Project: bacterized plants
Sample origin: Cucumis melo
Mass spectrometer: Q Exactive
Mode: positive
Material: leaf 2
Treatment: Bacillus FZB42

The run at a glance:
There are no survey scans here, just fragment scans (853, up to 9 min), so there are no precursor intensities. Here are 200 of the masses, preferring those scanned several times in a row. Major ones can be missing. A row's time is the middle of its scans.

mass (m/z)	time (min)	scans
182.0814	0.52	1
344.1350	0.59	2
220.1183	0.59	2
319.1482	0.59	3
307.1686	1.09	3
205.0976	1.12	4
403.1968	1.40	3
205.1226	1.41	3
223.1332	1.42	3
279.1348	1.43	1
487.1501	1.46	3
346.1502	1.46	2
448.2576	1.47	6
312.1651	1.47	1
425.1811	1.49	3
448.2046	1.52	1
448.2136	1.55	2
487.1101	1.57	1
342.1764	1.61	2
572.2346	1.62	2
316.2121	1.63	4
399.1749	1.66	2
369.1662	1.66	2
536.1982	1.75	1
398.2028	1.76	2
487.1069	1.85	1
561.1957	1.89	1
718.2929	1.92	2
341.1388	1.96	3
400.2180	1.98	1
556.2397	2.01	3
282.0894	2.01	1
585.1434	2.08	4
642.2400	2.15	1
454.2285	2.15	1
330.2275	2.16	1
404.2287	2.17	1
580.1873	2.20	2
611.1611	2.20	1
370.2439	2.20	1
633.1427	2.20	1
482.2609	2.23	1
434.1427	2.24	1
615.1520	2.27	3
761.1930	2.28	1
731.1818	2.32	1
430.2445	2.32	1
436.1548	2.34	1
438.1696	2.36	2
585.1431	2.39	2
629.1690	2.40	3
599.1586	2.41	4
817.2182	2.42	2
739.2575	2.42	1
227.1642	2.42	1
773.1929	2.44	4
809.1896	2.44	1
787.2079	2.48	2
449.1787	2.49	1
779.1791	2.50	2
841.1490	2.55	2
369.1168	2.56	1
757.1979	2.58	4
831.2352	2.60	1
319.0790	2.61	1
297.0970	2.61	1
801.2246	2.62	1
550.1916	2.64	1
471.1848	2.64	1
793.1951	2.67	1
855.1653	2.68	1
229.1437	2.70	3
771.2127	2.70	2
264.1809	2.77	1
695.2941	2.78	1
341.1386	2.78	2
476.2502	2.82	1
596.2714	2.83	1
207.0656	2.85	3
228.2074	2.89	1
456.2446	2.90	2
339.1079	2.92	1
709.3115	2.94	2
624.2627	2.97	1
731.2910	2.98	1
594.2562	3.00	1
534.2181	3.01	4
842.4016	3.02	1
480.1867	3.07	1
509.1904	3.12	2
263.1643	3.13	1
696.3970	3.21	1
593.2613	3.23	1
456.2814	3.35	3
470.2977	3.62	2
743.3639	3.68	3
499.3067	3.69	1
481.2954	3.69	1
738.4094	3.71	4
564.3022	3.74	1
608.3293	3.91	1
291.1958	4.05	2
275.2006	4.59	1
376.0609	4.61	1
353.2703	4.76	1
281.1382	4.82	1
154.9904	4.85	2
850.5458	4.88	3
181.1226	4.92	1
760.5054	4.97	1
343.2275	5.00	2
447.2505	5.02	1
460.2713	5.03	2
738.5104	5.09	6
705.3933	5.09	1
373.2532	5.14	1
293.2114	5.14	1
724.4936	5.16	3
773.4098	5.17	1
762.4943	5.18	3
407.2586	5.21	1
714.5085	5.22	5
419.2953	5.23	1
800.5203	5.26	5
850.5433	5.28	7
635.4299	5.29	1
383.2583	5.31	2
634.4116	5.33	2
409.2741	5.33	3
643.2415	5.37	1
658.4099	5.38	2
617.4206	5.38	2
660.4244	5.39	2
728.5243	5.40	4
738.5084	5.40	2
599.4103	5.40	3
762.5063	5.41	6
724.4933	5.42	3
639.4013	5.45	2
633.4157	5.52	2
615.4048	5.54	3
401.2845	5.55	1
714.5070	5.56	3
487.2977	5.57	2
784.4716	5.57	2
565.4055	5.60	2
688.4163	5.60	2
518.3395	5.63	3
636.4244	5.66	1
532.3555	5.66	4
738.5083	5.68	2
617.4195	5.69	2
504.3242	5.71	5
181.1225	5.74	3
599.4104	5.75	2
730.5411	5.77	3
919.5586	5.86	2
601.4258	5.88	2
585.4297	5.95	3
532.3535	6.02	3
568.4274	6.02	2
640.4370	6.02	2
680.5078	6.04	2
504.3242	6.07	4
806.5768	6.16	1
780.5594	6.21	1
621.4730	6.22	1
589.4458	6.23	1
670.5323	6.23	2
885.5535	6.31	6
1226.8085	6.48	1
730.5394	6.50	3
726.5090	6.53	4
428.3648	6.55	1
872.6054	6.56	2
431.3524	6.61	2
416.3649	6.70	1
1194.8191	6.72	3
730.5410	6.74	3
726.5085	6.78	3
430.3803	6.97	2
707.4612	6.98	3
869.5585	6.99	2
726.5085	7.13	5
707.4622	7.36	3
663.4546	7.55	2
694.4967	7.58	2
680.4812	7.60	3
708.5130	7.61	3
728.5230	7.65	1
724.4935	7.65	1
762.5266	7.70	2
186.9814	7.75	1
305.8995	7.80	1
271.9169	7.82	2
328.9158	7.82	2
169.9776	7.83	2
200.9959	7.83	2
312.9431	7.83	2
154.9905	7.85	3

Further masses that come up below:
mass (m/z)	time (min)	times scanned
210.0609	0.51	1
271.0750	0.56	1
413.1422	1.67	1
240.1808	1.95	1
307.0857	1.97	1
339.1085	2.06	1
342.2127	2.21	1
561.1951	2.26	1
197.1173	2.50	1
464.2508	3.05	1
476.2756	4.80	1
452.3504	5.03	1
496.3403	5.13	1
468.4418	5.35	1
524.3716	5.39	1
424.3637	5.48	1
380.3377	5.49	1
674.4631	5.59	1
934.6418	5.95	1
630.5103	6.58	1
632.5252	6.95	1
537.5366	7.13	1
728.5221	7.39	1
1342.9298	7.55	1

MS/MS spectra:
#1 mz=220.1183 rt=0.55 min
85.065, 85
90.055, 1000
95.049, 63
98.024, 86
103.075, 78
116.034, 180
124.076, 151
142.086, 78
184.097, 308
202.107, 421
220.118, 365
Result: Level 2: pantothenic acid | C9H17NO5 | [M+H]+ | CC(C)(CO)C(O)C(=O)NCCC(=O)O. (Organic oxygen compounds > Organooxygen compounds).
Annotated peaks: 85.065 = C5H9O+ | 90.055 = C3H8NO2+ | 95.049 = C6H7O+ | 98.024 = C4H4NO2+ | 103.075 = C5H11O2+ (*C(O)C(C)(C)CO) | 116.034 = C4H6NO3+ (*C(=O)NCCC(=O)O) | 124.076 = C7H10NO+ | 142.086 = C7H12NO2+ loss of C2H6O3 | 184.097 = C9H14NO3+ loss of 2 H2O | 202.107 = C9H16NO4+ loss of H2O | 220.118 = C9H18NO5+ precursor

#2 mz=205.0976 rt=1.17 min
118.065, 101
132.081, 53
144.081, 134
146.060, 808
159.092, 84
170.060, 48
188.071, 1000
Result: Neutral formula C11H12N2O2 ([M+H]+); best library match Tryptophan, SMILES NC(Cc1c[nH]c2ccccc12)C(=O)O. Ambiguous: O=C(O)CNCc1c[nH]c2ccccc12 fits too. Belongs to Indoles and derivatives.
Annotated peaks: 118.065 = C8H8N+ loss of C3H5NO2 | 132.081 = C9H10N+ loss of C2H3NO2 | 144.081 = C10H10N+ loss of CH3NO2 | 146.060 = C9H8NO+ loss of C2H5NO | 159.092 = C10H11N2+ loss of CH2O2 | 170.060 = C11H8NO+ loss of H2O + NH3 | 188.071 = C11H10NO2+ loss of NH3

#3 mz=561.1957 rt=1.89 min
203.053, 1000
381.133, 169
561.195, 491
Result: [M+Na]+ of C26H34O12; probably Tanegoside (Not validated), COc1cc(C2OCC(C(OC3OC(CO)C(O)C(O)C3O)c3ccc(O)c(OC)c3)C2CO)ccc1O or a near isomer. Class: Lignan glycosides.
Annotated peaks: 203.053 = C6H12NaO6+ | 381.133 = C20H22NaO6+ | 561.195 = C26H34NaO12+ precursor
Candidates for C26H34O12 [M+Na]+, with the chance of each: Tanegoside (Not validated), COc1cc(C2OCC(C(OC3OC(CO)C(O)C(O)C3O)c3ccc(O)c(OC)c3)C2CO)ccc1O 0.18 | something else 0.82

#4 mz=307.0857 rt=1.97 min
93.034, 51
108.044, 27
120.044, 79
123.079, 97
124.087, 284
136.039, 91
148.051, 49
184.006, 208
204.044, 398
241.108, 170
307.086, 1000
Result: [M+H]+ of C13H14N4O3S, probably Cc1cc(C)nc(NS(=O)(=O)c2ccc(NC=O)cc2)n1. Class: Benzene and substituted derivatives.
Annotated peaks: 93.034 = C6H5O+ | 108.044 = C6H6NO+ | 120.044 = C7H6NO+ (*c1ccc(NC=O)cc1) | 123.079 = C6H9N3+• | 124.087 = C6H10N3+ (*Nc1nc(C)cc(C)n1) | 136.039 = C7H6NO2+ | 148.051 = C7H6N3O+ | 184.006 = C7H6NO3S+ (*S(=O)(=O)c1ccc(NC=O)cc1) | 204.044 = C6H10N3O3S+ | 241.108 = C13H13N4O+ loss of H2O2S | 307.086 = C13H15N4O3S+ precursor
Candidates for C13H14N4O3S [M+H]+, with the chance of each: Cc1cc(C)nc(NS(=O)(=O)c2ccc(NC=O)cc2)n1 0.73 | something else 0.27

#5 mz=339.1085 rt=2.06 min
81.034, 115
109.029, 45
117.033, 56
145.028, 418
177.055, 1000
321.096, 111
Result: Tentatively HY-N2723, COc1cc(C=CC(=O)OCC2OC(O)C(O)C(O)C2O)ccc1O or a related isomer (C16H20O9, [M+H-H2O]+). Class: Cinnamic acids and derivatives.
Annotated peaks: 81.034 = C5H5O+ | 109.029 = C6H5O2+ | 117.033 = C8H5O+ | 145.028 = C9H5O2+ | 177.055 = C10H9O3+ | 321.096 = C16H17O7+ loss of H2O
Candidates for C16H20O9 [M+H-H2O]+, with the chance of each: HY-N2723, COc1cc(C=CC(=O)OCC2OC(O)C(O)C(O)C2O)ccc1O 0.19 | Feruloyl Hexoside, COc1cc(C=CC(=O)OC2OC(CO)C(O)C(O)C2O)ccc1O 0.14 | something else 0.67

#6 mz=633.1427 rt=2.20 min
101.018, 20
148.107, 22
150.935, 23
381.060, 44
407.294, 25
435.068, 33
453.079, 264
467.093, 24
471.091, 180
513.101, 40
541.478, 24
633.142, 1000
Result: Tentatively Lutonarin, O=c1cc(-c2ccc(O)c(O)c2)oc2cc(OC3OC(CO)C(O)C(O)C3O)c(C3OC(CO)C(O)C(O)C3O)c(O)c12 or a related isomer (C27H30O16, [M+Na]+). Class: Flavonoids.
Annotated peaks: 435.068 = C21H16NaO9+ | 453.079 = C21H18NaO10+ | 467.093 = C22H20NaO10+ | 471.091 = C21H20NaO11+ | 513.101 = C23H22NaO12+ | 633.142 = C27H30NaO16+ precursor
Candidates for C27H30O16 [M+Na]+, with the chance of each: Lutonarin, O=c1cc(-c2ccc(O)c(O)c2)oc2cc(OC3OC(CO)C(O)C(O)C3O)c(C3OC(CO)C(O)C(O)C3O)c(O)c12 0.19 | Meloside L, O=c1cc(-c2ccc(O)c(O)c2)oc2cc(O)c(C3OC(CO)C(O)C(O)C3OC3OC(CO)C(O)C(O)C3O)c(O)c12 0.06 | 2''-O-Galactopyranosylorientin, O=c1cc(-c2ccc(O)c(O)c2)oc2c(C3OC(CO)C(O)C(O)C3OC3OC(CO)C(O)C(O)C3O)c(O)cc(O)c12 0.04 | something else 0.71

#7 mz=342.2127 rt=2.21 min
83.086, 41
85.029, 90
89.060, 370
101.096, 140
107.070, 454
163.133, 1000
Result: [M+NH4]+ of C14H28O8; probably CCCCOCCOCCOC1OC(CO)C(O)C(O)C1O or a near isomer. Class: Organooxygen compounds.
Annotated peaks: 83.086 = C6H11+ | 85.029 = C4H5O2+ | 89.060 = C4H9O2+ | 101.096 = C6H13O+ | 107.070 = C4H11O3+ | 163.133 = C8H19O3+

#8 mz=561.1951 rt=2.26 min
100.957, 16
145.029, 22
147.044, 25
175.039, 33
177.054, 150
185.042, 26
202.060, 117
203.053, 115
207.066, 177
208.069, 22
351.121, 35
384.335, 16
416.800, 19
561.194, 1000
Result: Tentatively COc1cc(C(OC2OC(CO)C(O)C(O)C2O)C(CO)Oc2ccc(C=CCO)cc2OC)ccc1O or a related isomer (C26H34O12, [M+Na]+). A better scan would help confirm this.
Annotated peaks: 145.029 = C9H5O2+ | 147.044 = C9H7O2+ | 175.039 = C10H7O3+ | 177.054 = C10H9O3+ | 185.042 = C6H10NaO5+ | 202.060 = C10H11NaO3+• | 203.053 = C6H12NaO6+ | 207.066 = C11H11O4+ | 351.121 = C19H20NaO5+ | 561.194 = C26H34NaO12+ precursor
Candidates for C26H34O12 [M+Na]+, with the chance of each: COc1cc(C(OC2OC(CO)C(O)C(O)C2O)C(CO)Oc2ccc(C=CCO)cc2OC)ccc1O 0.07 | COc1ccc(C(OC2OC(CO)C(O)C(O)C2O)C(CO)Oc2ccc(C=CCO)cc2OC)cc1O 0.06 | something else 0.87

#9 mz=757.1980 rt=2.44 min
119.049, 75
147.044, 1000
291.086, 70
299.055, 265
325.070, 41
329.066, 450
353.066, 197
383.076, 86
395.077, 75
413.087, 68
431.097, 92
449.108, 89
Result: [M+H]+ of C36H36O18: Isoorientin 2''-[p-coumaroyl-(->6)-glucoside], O=C(C=Cc1ccc(O)cc1)OCC1OC(OC2C(c3c(O)cc4oc(-c5ccc(O)c(O)c5)cc(=O)c4c3O)OC(CO)C(O)C2O)C(O)C(O)C1O, or an isomer much like it. Class: Flavonoids.
Annotated peaks: 119.049 = C8H7O+ | 147.044 = C9H7O2+ | 291.086 = C15H15O6+ | 299.055 = C16H11O6+ | 325.070 = C18H13O6+ | 329.066 = C17H13O7+ | 353.066 = C19H13O7+ | 383.076 = C20H15O8+ | 395.077 = C21H15O8+ | 413.087 = C21H17O9+ | 431.097 = C21H19O10+ | 449.108 = C21H21O11+
Candidates for C36H36O18 [M+H]+, with the chance of each: Isoorientin 2''-[p-coumaroyl-(->6)-glucoside], O=C(C=Cc1ccc(O)cc1)OCC1OC(OC2C(c3c(O)cc4oc(-c5ccc(O)c(O)c5)cc(=O)c4c3O)OC(CO)C(O)C2O)C(O)C(O)C1O 0.10 | O=C(C=Cc1ccc(O)cc1)OCC1OC(Oc2cc3oc(-c4ccc(O)c(O)c4)cc(=O)c3c(O)c2C2OC(CO)C(O)C(O)C2O)C(O)C(O)C1O (in silico) 0.07 | something else 0.83

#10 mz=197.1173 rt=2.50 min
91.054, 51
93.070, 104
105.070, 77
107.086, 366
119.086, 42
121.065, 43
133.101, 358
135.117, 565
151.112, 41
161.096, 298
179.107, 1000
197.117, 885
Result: [M+H]+ of Loliolide (C11H16O3); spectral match. CC1(C)CC(O)CC2(C)OC(=O)C=C12. (Benzofurans).
Annotated peaks: 91.054 = C7H7+ | 93.070 = C7H9+ | 105.070 = C8H9+ loss of C3H8O3 | 107.086 = C8H11+ loss of C3H6O3 | 119.086 = C9H11+ loss of C2H6O3 | 121.065 = C8H9O+ loss of C3H8O2 | 133.101 = C10H13+ loss of CH2O2 + H2O | 135.117 = C10H15+ loss of CH2O3 | 151.112 = C10H15O+ loss of CH2O2 | 161.096 = C11H13O+ loss of 2 H2O | 179.107 = C11H15O2+ loss of H2O | 197.117 = C11H17O3+ precursor

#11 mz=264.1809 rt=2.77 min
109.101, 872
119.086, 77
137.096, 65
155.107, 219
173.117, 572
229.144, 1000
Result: Tentatively the lipid MG 9:1;O (C12H22O5, [M+NH4]+).
Annotated peaks: 109.101 = C8H13+ | 119.086 = C9H11+ | 137.096 = C9H13O+ | 155.107 = C9H15O2+ | 173.117 = C9H17O3+ loss of C3H9NO2 | 229.144 = C12H21O4+ loss of H2O + NH3

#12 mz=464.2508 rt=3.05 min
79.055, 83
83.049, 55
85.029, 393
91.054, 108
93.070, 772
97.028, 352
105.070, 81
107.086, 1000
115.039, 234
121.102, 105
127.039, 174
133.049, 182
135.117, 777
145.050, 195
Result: [M+NH4]+ of C21H34O10; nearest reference CC1(C)C2CC=C(COC3OC(COC4OCC(O)(CO)C4O)C(O)C(O)C3O)C1C2, or a close isomer. Compound class: Prenol lipids.
Annotated peaks: 79.055 = C6H7+ | 85.029 = C4H5O2+ | 91.054 = C7H7+ | 93.070 = C7H9+ | 97.028 = C5H5O2+ | 105.070 = C8H9+ | 107.086 = C8H11+ | 115.039 = C5H7O3+ | 127.039 = C6H7O3+ | 133.049 = C5H9O4+ | 135.117 = C10H15+ | 145.050 = C6H9O4+

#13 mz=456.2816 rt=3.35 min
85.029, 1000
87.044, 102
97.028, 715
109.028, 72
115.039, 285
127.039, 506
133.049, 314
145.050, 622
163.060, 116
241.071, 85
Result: Tentatively CCCCCCCCOC1OC(COC2OC(C)C(O)C(O)C2O)C(O)C(O)C1O or a related isomer (C20H38O10, [M+NH4]+). Class: Fatty Acyls.
Annotated peaks: 85.029 = C4H5O2+ | 87.044 = C4H7O2+ | 97.028 = C5H5O2+ | 109.028 = C6H5O2+ | 115.039 = C5H7O3+ | 127.039 = C6H7O3+ | 133.049 = C5H9O4+ | 145.050 = C6H9O4+ | 163.060 = C6H11O5+ | 241.071 = C11H13O6+

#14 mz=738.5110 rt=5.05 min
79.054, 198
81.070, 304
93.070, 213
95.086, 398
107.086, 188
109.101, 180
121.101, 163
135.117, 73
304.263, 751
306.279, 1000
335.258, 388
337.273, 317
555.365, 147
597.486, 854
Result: Level 3: PE 36:5 | C41H72NO8P | [M+H]+. Sum composition; the individual chains are not resolved.
Annotated peaks: 79.054 = C6H7+ | 81.070 = C6H9+ | 93.070 = C7H9+ | 95.086 = C7H11+ | 107.086 = C8H11+ | 109.101 = C8H13+ | 121.101 = C9H13+ | 135.117 = C10H15+ | 304.263 = C20H34NO+ | 306.279 = C20H36NO+ | 335.258 = C21H35O3+ | 337.273 = C21H37O3+

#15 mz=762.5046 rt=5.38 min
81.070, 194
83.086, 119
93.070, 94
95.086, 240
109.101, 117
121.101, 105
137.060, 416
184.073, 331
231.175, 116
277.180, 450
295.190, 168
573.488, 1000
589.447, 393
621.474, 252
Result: Probably PE 36:4, C41H74NO8P, as [M+Na]+. This ion alone may not settle the call.
Annotated peaks: 81.070 = C6H9+ | 83.086 = C6H11+ | 93.070 = C7H9+ | 95.086 = C7H11+ | 109.101 = C8H13+ | 121.101 = C9H13+ | 137.060 = C8H9O2+ | 231.175 = C16H23O+ | 277.180 = C17H25O3+ | 295.190 = C17H27O4+

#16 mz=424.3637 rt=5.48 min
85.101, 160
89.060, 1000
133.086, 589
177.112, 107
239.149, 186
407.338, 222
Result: [M+NH4]+ of C22H46O6; probably Laureth-5, CCCCCCCCCCCCOCCOCCOCCOCCOCCO or a near isomer. Class: Organooxygen compounds.
Annotated peaks: 85.101 = C6H13+ | 239.149 = C10H23O6+ | 407.338 = C22H47O6+ loss of NH3

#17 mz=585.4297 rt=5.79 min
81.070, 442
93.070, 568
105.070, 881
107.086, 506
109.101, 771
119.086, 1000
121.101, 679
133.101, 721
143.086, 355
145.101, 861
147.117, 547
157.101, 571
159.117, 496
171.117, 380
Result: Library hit: Antheraxanthin; C40H56O3; [M+H]+; CC(C=CC=C(C)C=CC1=C(C)CC(O)CC1(C)C)=CC=CC=C(C)C=CC=C(C)C=CC12OC1(C)CC(O)CC2(C)C. Class: Lipids and lipid-like molecules / Prenol lipids.
Annotated peaks: 93.070 = C7H9+ | 105.070 = C8H9+ | 107.086 = C8H11+ | 109.101 = C8H13+ | 119.086 = C9H11+ | 121.101 = C9H13+ | 133.101 = C10H13+ | 143.086 = C11H11+ | 145.101 = C11H13+ | 147.117 = C11H15+ | 157.101 = C12H13+ | 159.117 = C12H15+ | 171.117 = C13H15+

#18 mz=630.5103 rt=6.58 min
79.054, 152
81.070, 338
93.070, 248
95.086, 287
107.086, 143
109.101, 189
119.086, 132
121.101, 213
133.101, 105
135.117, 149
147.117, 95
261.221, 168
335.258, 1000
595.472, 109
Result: Lipid: DG 18:3_18:3 (C39H64O5, [M+NH4]+).
Annotated peaks: 79.054 = C6H7+ | 81.070 = C6H9+ | 93.070 = C7H9+ | 95.086 = C7H11+ | 107.086 = C8H11+ | 109.101 = C8H13+ | 119.086 = C9H11+ | 121.101 = C9H13+ | 133.101 = C10H13+ | 135.117 = C10H15+ | 147.117 = C11H15+ | 261.221 = C18H29O+ | 335.258 = C21H35O3+ | 595.472 = C39H63O4+ loss of H2O + NH3

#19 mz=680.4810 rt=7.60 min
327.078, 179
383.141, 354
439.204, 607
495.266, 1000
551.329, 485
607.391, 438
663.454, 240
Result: [M+NH4]+ of C42H63O4P, probably Tris(2,4-di-tert-butylphenyl)phosphate, CC(C)(C)c1ccc(OP(=O)(Oc2ccc(C(C)(C)C)cc2C(C)(C)C)Oc2ccc(C(C)(C)C)cc2C(C)(C)C)c(C(C)(C)C)c1. Class: Organic phosphoric acids and derivatives.
Annotated peaks: 327.078 = C18H16O4P+ | 383.141 = C22H24O4P+ | 439.204 = C26H32O4P+ | 495.266 = C30H40O4P+ | 551.329 = C34H48O4P+ | 607.391 = C38H56O4P+ loss of C4H11N | 663.454 = C42H64O4P+ loss of NH3
Candidates for C42H63O4P [M+NH4]+, with the chance of each: Tris(2,4-di-tert-butylphenyl)phosphate, CC(C)(C)c1ccc(OP(=O)(Oc2ccc(C(C)(C)C)cc2C(C)(C)C)Oc2ccc(C(C)(C)C)cc2C(C)(C)C)c(C(C)(C)C)c1 0.84 | something else 0.16

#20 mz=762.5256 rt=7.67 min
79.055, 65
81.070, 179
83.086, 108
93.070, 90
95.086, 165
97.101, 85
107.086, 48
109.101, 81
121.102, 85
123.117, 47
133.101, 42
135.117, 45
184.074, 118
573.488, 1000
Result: phosphatidylglycerol (or its isomer BMP); PG 34:3; C40H73O10P; [M+NH4]+. Only the total of carbons and double bonds is known.
Annotated peaks: 79.055 = C6H7+ | 81.070 = C6H9+ | 83.086 = C6H11+ | 93.070 = C7H9+ | 95.086 = C7H11+ | 97.101 = C7H13+ | 107.086 = C8H11+ | 109.101 = C8H13+ | 121.102 = C9H13+ | 123.117 = C9H15+ | 133.101 = C10H13+ | 135.117 = C10H15+ | 573.488 = C37H65O4+

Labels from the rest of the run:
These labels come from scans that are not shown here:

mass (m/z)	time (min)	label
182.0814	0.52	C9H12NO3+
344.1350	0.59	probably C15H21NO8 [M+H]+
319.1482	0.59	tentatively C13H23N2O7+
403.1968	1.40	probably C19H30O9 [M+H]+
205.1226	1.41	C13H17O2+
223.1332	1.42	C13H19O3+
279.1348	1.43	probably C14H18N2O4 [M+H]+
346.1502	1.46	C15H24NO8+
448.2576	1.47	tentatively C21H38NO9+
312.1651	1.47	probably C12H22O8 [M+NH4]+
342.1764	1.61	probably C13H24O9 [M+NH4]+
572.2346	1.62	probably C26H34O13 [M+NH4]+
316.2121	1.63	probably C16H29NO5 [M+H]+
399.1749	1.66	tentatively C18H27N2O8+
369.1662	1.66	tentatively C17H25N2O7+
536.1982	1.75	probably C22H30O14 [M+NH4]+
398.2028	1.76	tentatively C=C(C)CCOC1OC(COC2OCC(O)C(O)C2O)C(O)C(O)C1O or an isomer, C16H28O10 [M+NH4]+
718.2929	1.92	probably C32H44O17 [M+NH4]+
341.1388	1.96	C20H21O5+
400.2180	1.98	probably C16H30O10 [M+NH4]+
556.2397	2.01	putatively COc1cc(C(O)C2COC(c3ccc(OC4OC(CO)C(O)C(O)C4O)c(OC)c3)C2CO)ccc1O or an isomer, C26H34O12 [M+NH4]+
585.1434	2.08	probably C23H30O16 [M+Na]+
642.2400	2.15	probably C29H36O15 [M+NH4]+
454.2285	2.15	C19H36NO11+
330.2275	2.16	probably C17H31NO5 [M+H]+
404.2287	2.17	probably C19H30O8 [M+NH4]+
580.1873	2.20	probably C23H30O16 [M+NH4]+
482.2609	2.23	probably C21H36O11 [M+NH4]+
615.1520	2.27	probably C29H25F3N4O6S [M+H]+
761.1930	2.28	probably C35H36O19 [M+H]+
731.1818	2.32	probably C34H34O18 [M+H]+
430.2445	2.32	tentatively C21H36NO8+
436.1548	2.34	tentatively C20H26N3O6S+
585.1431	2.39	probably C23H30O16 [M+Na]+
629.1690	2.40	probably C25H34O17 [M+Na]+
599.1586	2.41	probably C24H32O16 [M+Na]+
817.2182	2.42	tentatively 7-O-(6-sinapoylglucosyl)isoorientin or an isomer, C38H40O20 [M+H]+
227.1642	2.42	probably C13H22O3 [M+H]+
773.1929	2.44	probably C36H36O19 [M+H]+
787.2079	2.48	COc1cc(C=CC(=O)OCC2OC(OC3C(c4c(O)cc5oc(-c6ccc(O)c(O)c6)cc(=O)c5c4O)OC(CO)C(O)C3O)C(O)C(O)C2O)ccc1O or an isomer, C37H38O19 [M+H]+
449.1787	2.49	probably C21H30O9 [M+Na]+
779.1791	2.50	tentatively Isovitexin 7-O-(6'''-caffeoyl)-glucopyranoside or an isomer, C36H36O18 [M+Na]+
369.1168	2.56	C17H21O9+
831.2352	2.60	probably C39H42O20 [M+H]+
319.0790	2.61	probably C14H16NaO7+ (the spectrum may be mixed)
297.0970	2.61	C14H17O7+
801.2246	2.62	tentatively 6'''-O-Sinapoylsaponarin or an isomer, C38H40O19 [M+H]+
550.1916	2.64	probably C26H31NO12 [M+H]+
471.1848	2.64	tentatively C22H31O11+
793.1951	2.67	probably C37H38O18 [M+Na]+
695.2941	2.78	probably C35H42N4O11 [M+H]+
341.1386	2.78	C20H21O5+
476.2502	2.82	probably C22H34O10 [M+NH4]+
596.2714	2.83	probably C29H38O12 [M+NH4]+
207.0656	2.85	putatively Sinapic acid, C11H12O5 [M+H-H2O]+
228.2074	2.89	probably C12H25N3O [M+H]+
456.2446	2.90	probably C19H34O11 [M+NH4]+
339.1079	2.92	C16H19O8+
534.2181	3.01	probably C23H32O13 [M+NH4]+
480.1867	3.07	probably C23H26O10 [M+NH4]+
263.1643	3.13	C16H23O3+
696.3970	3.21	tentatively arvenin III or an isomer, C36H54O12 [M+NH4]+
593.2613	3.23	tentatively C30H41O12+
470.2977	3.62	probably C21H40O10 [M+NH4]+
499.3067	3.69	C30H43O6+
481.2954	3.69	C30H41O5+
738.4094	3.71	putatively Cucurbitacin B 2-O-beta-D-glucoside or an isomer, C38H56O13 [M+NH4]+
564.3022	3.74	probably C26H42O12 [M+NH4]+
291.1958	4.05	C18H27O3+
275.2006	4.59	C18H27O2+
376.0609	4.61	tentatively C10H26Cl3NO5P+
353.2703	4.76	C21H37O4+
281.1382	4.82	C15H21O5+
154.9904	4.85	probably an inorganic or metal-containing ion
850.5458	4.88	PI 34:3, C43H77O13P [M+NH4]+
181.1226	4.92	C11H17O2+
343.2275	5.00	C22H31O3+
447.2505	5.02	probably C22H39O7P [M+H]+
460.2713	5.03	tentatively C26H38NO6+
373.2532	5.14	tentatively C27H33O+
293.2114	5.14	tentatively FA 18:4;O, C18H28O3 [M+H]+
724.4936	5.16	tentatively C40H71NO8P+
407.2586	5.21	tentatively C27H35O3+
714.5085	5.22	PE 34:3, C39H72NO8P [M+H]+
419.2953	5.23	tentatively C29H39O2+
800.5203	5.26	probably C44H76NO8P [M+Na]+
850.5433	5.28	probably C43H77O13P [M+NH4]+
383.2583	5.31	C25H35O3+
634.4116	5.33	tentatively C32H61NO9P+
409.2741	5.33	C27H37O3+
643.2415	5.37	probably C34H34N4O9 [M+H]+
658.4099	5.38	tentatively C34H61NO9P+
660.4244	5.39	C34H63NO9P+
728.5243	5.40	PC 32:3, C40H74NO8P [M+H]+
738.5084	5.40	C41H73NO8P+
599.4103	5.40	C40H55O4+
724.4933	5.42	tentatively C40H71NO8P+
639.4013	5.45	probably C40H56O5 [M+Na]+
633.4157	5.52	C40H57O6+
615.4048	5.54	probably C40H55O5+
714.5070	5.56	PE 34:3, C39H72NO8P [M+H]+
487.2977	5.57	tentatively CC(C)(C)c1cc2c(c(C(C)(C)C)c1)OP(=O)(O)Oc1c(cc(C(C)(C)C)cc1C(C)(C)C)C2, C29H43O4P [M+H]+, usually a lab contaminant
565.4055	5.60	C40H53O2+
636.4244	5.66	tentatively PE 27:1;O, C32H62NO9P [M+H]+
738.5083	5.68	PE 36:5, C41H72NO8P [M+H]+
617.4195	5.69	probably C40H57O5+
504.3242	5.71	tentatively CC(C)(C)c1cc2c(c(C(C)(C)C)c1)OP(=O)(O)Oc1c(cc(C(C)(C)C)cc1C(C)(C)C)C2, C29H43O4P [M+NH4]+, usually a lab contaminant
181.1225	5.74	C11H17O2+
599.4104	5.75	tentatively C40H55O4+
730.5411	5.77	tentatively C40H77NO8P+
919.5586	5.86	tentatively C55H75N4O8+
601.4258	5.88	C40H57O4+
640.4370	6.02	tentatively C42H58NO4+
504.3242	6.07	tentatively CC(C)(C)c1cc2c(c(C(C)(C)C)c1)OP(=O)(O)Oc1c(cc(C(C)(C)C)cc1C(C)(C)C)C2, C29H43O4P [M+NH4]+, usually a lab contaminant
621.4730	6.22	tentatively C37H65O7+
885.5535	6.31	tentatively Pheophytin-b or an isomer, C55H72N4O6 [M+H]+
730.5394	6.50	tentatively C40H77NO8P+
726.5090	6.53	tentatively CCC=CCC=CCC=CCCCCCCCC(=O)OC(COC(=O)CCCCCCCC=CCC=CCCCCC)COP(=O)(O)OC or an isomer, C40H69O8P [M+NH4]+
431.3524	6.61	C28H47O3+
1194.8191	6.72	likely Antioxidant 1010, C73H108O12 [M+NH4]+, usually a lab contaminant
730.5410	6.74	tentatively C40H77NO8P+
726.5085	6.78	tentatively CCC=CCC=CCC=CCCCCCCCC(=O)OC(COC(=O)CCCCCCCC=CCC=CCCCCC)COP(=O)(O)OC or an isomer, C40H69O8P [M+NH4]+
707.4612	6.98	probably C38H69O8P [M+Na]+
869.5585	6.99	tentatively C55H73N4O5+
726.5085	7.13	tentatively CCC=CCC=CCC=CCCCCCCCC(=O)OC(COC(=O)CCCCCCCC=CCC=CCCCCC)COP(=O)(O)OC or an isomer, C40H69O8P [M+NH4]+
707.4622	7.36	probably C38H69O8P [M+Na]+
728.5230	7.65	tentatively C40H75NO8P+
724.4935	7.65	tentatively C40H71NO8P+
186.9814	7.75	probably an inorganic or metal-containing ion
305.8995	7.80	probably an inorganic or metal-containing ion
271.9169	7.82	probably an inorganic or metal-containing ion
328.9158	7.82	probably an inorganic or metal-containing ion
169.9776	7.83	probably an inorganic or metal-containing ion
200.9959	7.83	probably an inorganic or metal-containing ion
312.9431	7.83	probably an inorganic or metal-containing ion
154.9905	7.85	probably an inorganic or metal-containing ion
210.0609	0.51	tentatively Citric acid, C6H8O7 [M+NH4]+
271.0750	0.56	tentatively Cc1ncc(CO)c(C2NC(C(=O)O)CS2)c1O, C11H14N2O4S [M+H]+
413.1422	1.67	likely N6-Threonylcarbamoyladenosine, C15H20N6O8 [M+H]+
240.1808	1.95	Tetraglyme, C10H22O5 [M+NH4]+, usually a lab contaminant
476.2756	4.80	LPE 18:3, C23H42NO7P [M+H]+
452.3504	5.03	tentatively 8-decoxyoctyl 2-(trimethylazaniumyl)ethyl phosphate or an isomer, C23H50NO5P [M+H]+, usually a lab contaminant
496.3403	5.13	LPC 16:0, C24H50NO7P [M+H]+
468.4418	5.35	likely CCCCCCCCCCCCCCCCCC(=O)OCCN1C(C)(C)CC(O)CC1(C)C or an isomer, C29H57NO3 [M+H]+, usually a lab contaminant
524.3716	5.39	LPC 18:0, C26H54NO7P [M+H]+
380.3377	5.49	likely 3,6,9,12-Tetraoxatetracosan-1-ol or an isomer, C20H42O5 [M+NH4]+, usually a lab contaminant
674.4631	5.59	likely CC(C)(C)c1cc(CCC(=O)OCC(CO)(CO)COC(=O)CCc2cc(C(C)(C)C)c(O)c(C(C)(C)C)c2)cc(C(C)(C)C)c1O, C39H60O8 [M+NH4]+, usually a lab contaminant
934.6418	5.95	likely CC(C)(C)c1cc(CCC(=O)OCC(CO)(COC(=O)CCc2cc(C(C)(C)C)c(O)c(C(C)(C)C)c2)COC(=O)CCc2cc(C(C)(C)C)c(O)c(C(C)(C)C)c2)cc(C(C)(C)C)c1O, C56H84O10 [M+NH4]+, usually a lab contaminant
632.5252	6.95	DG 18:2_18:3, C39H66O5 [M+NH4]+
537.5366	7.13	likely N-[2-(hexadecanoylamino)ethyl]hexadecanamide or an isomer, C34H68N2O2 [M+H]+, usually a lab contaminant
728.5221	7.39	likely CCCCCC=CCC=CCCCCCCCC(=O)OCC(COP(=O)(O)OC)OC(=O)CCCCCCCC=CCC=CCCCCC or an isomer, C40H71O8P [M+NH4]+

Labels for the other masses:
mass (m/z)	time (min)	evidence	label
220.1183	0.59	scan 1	putatively pantothenic acid, C9H17NO5 [M+H]+
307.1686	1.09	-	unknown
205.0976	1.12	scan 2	putatively Tryptophan or an isomer, C11H12N2O2 [M+H]+
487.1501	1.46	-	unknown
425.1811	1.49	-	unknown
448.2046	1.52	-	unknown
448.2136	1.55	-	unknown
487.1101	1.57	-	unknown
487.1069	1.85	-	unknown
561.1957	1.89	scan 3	likely Tanegoside (Not validated) or an isomer, C26H34O12 [M+Na]+
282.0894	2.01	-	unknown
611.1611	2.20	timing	probably [M+H]+ of the molecule that gives 633.1427 (tentatively Lutonarin or an isomer)
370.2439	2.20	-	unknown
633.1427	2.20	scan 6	tentatively Lutonarin or an isomer, C27H30O16 [M+Na]+
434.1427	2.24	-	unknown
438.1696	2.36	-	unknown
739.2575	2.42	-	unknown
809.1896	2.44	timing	probably [M+Na]+ of the molecule that gives 787.2079 (C37H38O19)
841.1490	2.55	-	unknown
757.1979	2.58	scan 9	Isoorientin 2''-[p-coumaroyl-(->6)-glucoside] or an isomer, C36H36O18 [M+H]+
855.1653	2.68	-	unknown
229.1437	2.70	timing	probably [M+H-H2O]+ of the molecule that gives 264.1809 (tentatively MG 9:1;O)
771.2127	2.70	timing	probably [M+H]+ of the molecule that gives 793.1951 (C37H38O18)
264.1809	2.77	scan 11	tentatively MG 9:1;O, C12H22O5 [M+NH4]+
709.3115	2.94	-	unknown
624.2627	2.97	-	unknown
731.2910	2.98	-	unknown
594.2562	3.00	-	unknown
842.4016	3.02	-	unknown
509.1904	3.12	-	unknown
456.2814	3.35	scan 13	tentatively CCCCCCCCOC1OC(COC2OC(C)C(O)C(O)C2O)C(O)C(O)C1O or an isomer, C20H38O10 [M+NH4]+
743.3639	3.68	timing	probably [M+Na]+ of the molecule that gives 738.4094 (putatively Cucurbitacin B 2-O-beta-D-glucoside or an isomer)
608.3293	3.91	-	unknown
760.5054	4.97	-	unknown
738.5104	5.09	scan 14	PE 36:5, C41H72NO8P [M+H]+
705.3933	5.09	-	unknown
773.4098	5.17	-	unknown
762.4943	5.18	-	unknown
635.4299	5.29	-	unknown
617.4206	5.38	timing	probably [M+H]+ of the molecule that gives 639.4013 (C40H56O5)
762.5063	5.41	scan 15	likely PE 36:4, C41H74NO8P [M+Na]+
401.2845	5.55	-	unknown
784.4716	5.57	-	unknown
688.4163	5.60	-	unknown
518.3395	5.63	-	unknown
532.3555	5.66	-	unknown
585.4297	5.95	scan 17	putatively Antheraxanthin, C40H56O3 [M+H]+
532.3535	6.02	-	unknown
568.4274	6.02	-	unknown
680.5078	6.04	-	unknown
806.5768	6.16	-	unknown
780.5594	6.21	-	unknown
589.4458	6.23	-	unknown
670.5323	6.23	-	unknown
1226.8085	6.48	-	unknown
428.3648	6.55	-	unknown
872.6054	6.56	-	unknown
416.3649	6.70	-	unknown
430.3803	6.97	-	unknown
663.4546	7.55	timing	probably [M+H]+ of the molecule that gives 680.4812 (likely Tris(2,4-di-tert-butylphenyl)phosphate), usually a lab contaminant
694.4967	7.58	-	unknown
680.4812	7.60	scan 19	likely Tris(2,4-di-tert-butylphenyl)phosphate, C42H63O4P [M+NH4]+, usually a lab contaminant
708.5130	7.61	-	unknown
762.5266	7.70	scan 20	PG 34:3 or its isomer BMP, C40H73O10P [M+NH4]+
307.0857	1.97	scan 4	likely Cc1cc(C)nc(NS(=O)(=O)c2ccc(NC=O)cc2)n1, C13H14N4O3S [M+H]+
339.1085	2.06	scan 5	tentatively HY-N2723 or an isomer, C16H20O9 [M+H-H2O]+
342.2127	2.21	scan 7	likely CCCCOCCOCCOC1OC(CO)C(O)C(O)C1O or an isomer, C14H28O8 [M+NH4]+, usually a lab contaminant
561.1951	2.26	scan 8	tentatively COc1cc(C(OC2OC(CO)C(O)C(O)C2O)C(CO)Oc2ccc(C=CCO)cc2OC)ccc1O or an isomer, C26H34O12 [M+Na]+
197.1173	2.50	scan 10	putatively Loliolide, C11H16O3 [M+H]+
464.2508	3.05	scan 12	tentatively CC1(C)C2CC=C(COC3OC(COC4OCC(O)(CO)C4O)C(O)C(O)C3O)C1C2 or an isomer, C21H34O10 [M+NH4]+
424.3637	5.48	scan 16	likely Laureth-5 or an isomer, C22H46O6 [M+NH4]+, usually a lab contaminant
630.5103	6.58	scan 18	DG 18:3_18:3, C39H64O5 [M+NH4]+
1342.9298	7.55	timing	probably [2M+NH4]+ of the molecule that gives 680.4812 (likely Tris(2,4-di-tert-butylphenyl)phosphate), usually a lab contaminant

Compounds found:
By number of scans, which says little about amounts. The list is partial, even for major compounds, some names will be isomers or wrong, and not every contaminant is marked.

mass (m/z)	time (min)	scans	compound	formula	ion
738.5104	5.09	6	PE 36:5	C41H72NO8P	[M+H]+
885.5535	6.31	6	tentatively Pheophytin-b or an isomer	C55H72N4O6	[M+H]+
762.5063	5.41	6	likely PE 36:4	C41H74NO8P	[M+Na]+
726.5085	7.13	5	tentatively CCC=CCC=CCC=CCCCCCCCC(=O)OC(COC(=O)CCCCCCCC=CCC=CCCCCC)COP(=O)(O)OC or an isomer	C40H69O8P	[M+NH4]+
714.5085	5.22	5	PE 34:3	C39H72NO8P	[M+H]+
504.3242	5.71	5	tentatively CC(C)(C)c1cc2c(c(C(C)(C)C)c1)OP(=O)(O)Oc1c(cc(C(C)(C)C)cc1C(C)(C)C)C2, usually a lab contaminant	C29H43O4P	[M+NH4]+
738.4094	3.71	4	putatively Cucurbitacin B 2-O-beta-D-glucoside or an isomer	C38H56O13	[M+NH4]+
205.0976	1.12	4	putatively Tryptophan or an isomer	C11H12N2O2	[M+H]+
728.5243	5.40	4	PC 32:3	C40H74NO8P	[M+H]+
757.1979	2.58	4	Isoorientin 2''-[p-coumaroyl-(->6)-glucoside] or an isomer	C36H36O18	[M+H]+
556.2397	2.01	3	putatively COc1cc(C(O)C2COC(c3ccc(OC4OC(CO)C(O)C(O)C4O)c(OC)c3)C2CO)ccc1O or an isomer	C26H34O12	[M+NH4]+
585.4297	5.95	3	putatively Antheraxanthin	C40H56O3	[M+H]+
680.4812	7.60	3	likely Tris(2,4-di-tert-butylphenyl)phosphate, usually a lab contaminant	C42H63O4P	[M+NH4]+
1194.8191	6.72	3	likely Antioxidant 1010, usually a lab contaminant	C73H108O12	[M+NH4]+
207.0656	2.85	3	putatively Sinapic acid	C11H12O5	[M+H-H2O]+
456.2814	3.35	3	tentatively CCCCCCCCOC1OC(COC2OC(C)C(O)C(O)C2O)C(O)C(O)C1O or an isomer	C20H38O10	[M+NH4]+
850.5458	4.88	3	PI 34:3	C43H77O13P	[M+NH4]+
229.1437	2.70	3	tentatively MG 9:1;O	C12H22O5	probably [M+H-H2O]+
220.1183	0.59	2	putatively pantothenic acid	C9H17NO5	[M+H]+
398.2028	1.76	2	tentatively C=C(C)CCOC1OC(COC2OCC(O)C(O)C2O)C(O)C(O)C1O or an isomer	C16H28O10	[M+NH4]+
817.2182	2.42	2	tentatively 7-O-(6-sinapoylglucosyl)isoorientin or an isomer	C38H40O20	[M+H]+
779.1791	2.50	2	tentatively Isovitexin 7-O-(6'''-caffeoyl)-glucopyranoside or an isomer	C36H36O18	[M+Na]+
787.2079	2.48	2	COc1cc(C=CC(=O)OCC2OC(OC3C(c4c(O)cc5oc(-c6ccc(O)c(O)c6)cc(=O)c5c4O)OC(CO)C(O)C3O)C(O)C(O)C2O)ccc1O or an isomer	C37H38O19	[M+H]+
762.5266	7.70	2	PG 34:3 or its isomer BMP	C40H73O10P	[M+NH4]+
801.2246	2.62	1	tentatively 6'''-O-Sinapoylsaponarin or an isomer	C38H40O19	[M+H]+
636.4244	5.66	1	tentatively PE 27:1;O	C32H62NO9P	[M+H]+
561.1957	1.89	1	likely Tanegoside (Not validated) or an isomer	C26H34O12	[M+Na]+
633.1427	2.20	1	tentatively Lutonarin or an isomer	C27H30O16	[M+Na]+
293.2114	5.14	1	tentatively FA 18:4;O	C18H28O3	[M+H]+
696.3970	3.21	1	tentatively arvenin III or an isomer	C36H54O12	[M+NH4]+
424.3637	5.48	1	likely Laureth-5 or an isomer, usually a lab contaminant	C22H46O6	[M+NH4]+
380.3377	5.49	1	likely 3,6,9,12-Tetraoxatetracosan-1-ol or an isomer, usually a lab contaminant	C20H42O5	[M+NH4]+
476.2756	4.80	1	LPE 18:3	C23H42NO7P	[M+H]+
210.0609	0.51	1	tentatively Citric acid	C6H8O7	[M+NH4]+
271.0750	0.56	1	tentatively Cc1ncc(CO)c(C2NC(C(=O)O)CS2)c1O	C11H14N2O4S	[M+H]+
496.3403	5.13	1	LPC 16:0	C24H50NO7P	[M+H]+
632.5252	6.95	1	DG 18:2_18:3	C39H66O5	[M+NH4]+
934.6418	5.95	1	likely CC(C)(C)c1cc(CCC(=O)OCC(CO)(COC(=O)CCc2cc(C(C)(C)C)c(O)c(C(C)(C)C)c2)COC(=O)CCc2cc(C(C)(C)C)c(O)c(C(C)(C)C)c2)cc(C(C)(C)C)c1O, usually a lab contaminant	C56H84O10	[M+NH4]+
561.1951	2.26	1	tentatively COc1cc(C(OC2OC(CO)C(O)C(O)C2O)C(CO)Oc2ccc(C=CCO)cc2OC)ccc1O or an isomer	C26H34O12	[M+Na]+
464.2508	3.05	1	tentatively CC1(C)C2CC=C(COC3OC(COC4OCC(O)(CO)C4O)C(O)C(O)C3O)C1C2 or an isomer	C21H34O10	[M+NH4]+
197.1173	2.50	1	putatively Loliolide	C11H16O3	[M+H]+
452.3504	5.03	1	tentatively 8-decoxyoctyl 2-(trimethylazaniumyl)ethyl phosphate or an isomer, usually a lab contaminant	C23H50NO5P	[M+H]+
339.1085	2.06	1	tentatively HY-N2723 or an isomer	C16H20O9	[M+H-H2O]+
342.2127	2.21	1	likely CCCCOCCOCCOC1OC(CO)C(O)C(O)C1O or an isomer, usually a lab contaminant	C14H28O8	[M+NH4]+
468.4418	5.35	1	likely CCCCCCCCCCCCCCCCCC(=O)OCCN1C(C)(C)CC(O)CC1(C)C or an isomer, usually a lab contaminant	C29H57NO3	[M+H]+
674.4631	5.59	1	likely CC(C)(C)c1cc(CCC(=O)OCC(CO)(CO)COC(=O)CCc2cc(C(C)(C)C)c(O)c(C(C)(C)C)c2)cc(C(C)(C)C)c1O, usually a lab contaminant	C39H60O8	[M+NH4]+
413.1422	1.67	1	likely N6-Threonylcarbamoyladenosine	C15H20N6O8	[M+H]+
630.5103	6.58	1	DG 18:3_18:3	C39H64O5	[M+NH4]+
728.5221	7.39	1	likely CCCCCC=CCC=CCCCCCCCC(=O)OCC(COP(=O)(O)OC)OC(=O)CCCCCCCC=CCC=CCCCCC or an isomer	C40H71O8P	[M+NH4]+
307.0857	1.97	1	likely Cc1cc(C)nc(NS(=O)(=O)c2ccc(NC=O)cc2)n1	C13H14N4O3S	[M+H]+
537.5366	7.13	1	likely N-[2-(hexadecanoylamino)ethyl]hexadecanamide or an isomer, usually a lab contaminant	C34H68N2O2	[M+H]+
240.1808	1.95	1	Tetraglyme, usually a lab contaminant	C10H22O5	[M+NH4]+
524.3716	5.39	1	LPC 18:0	C26H54NO7P	[M+H]+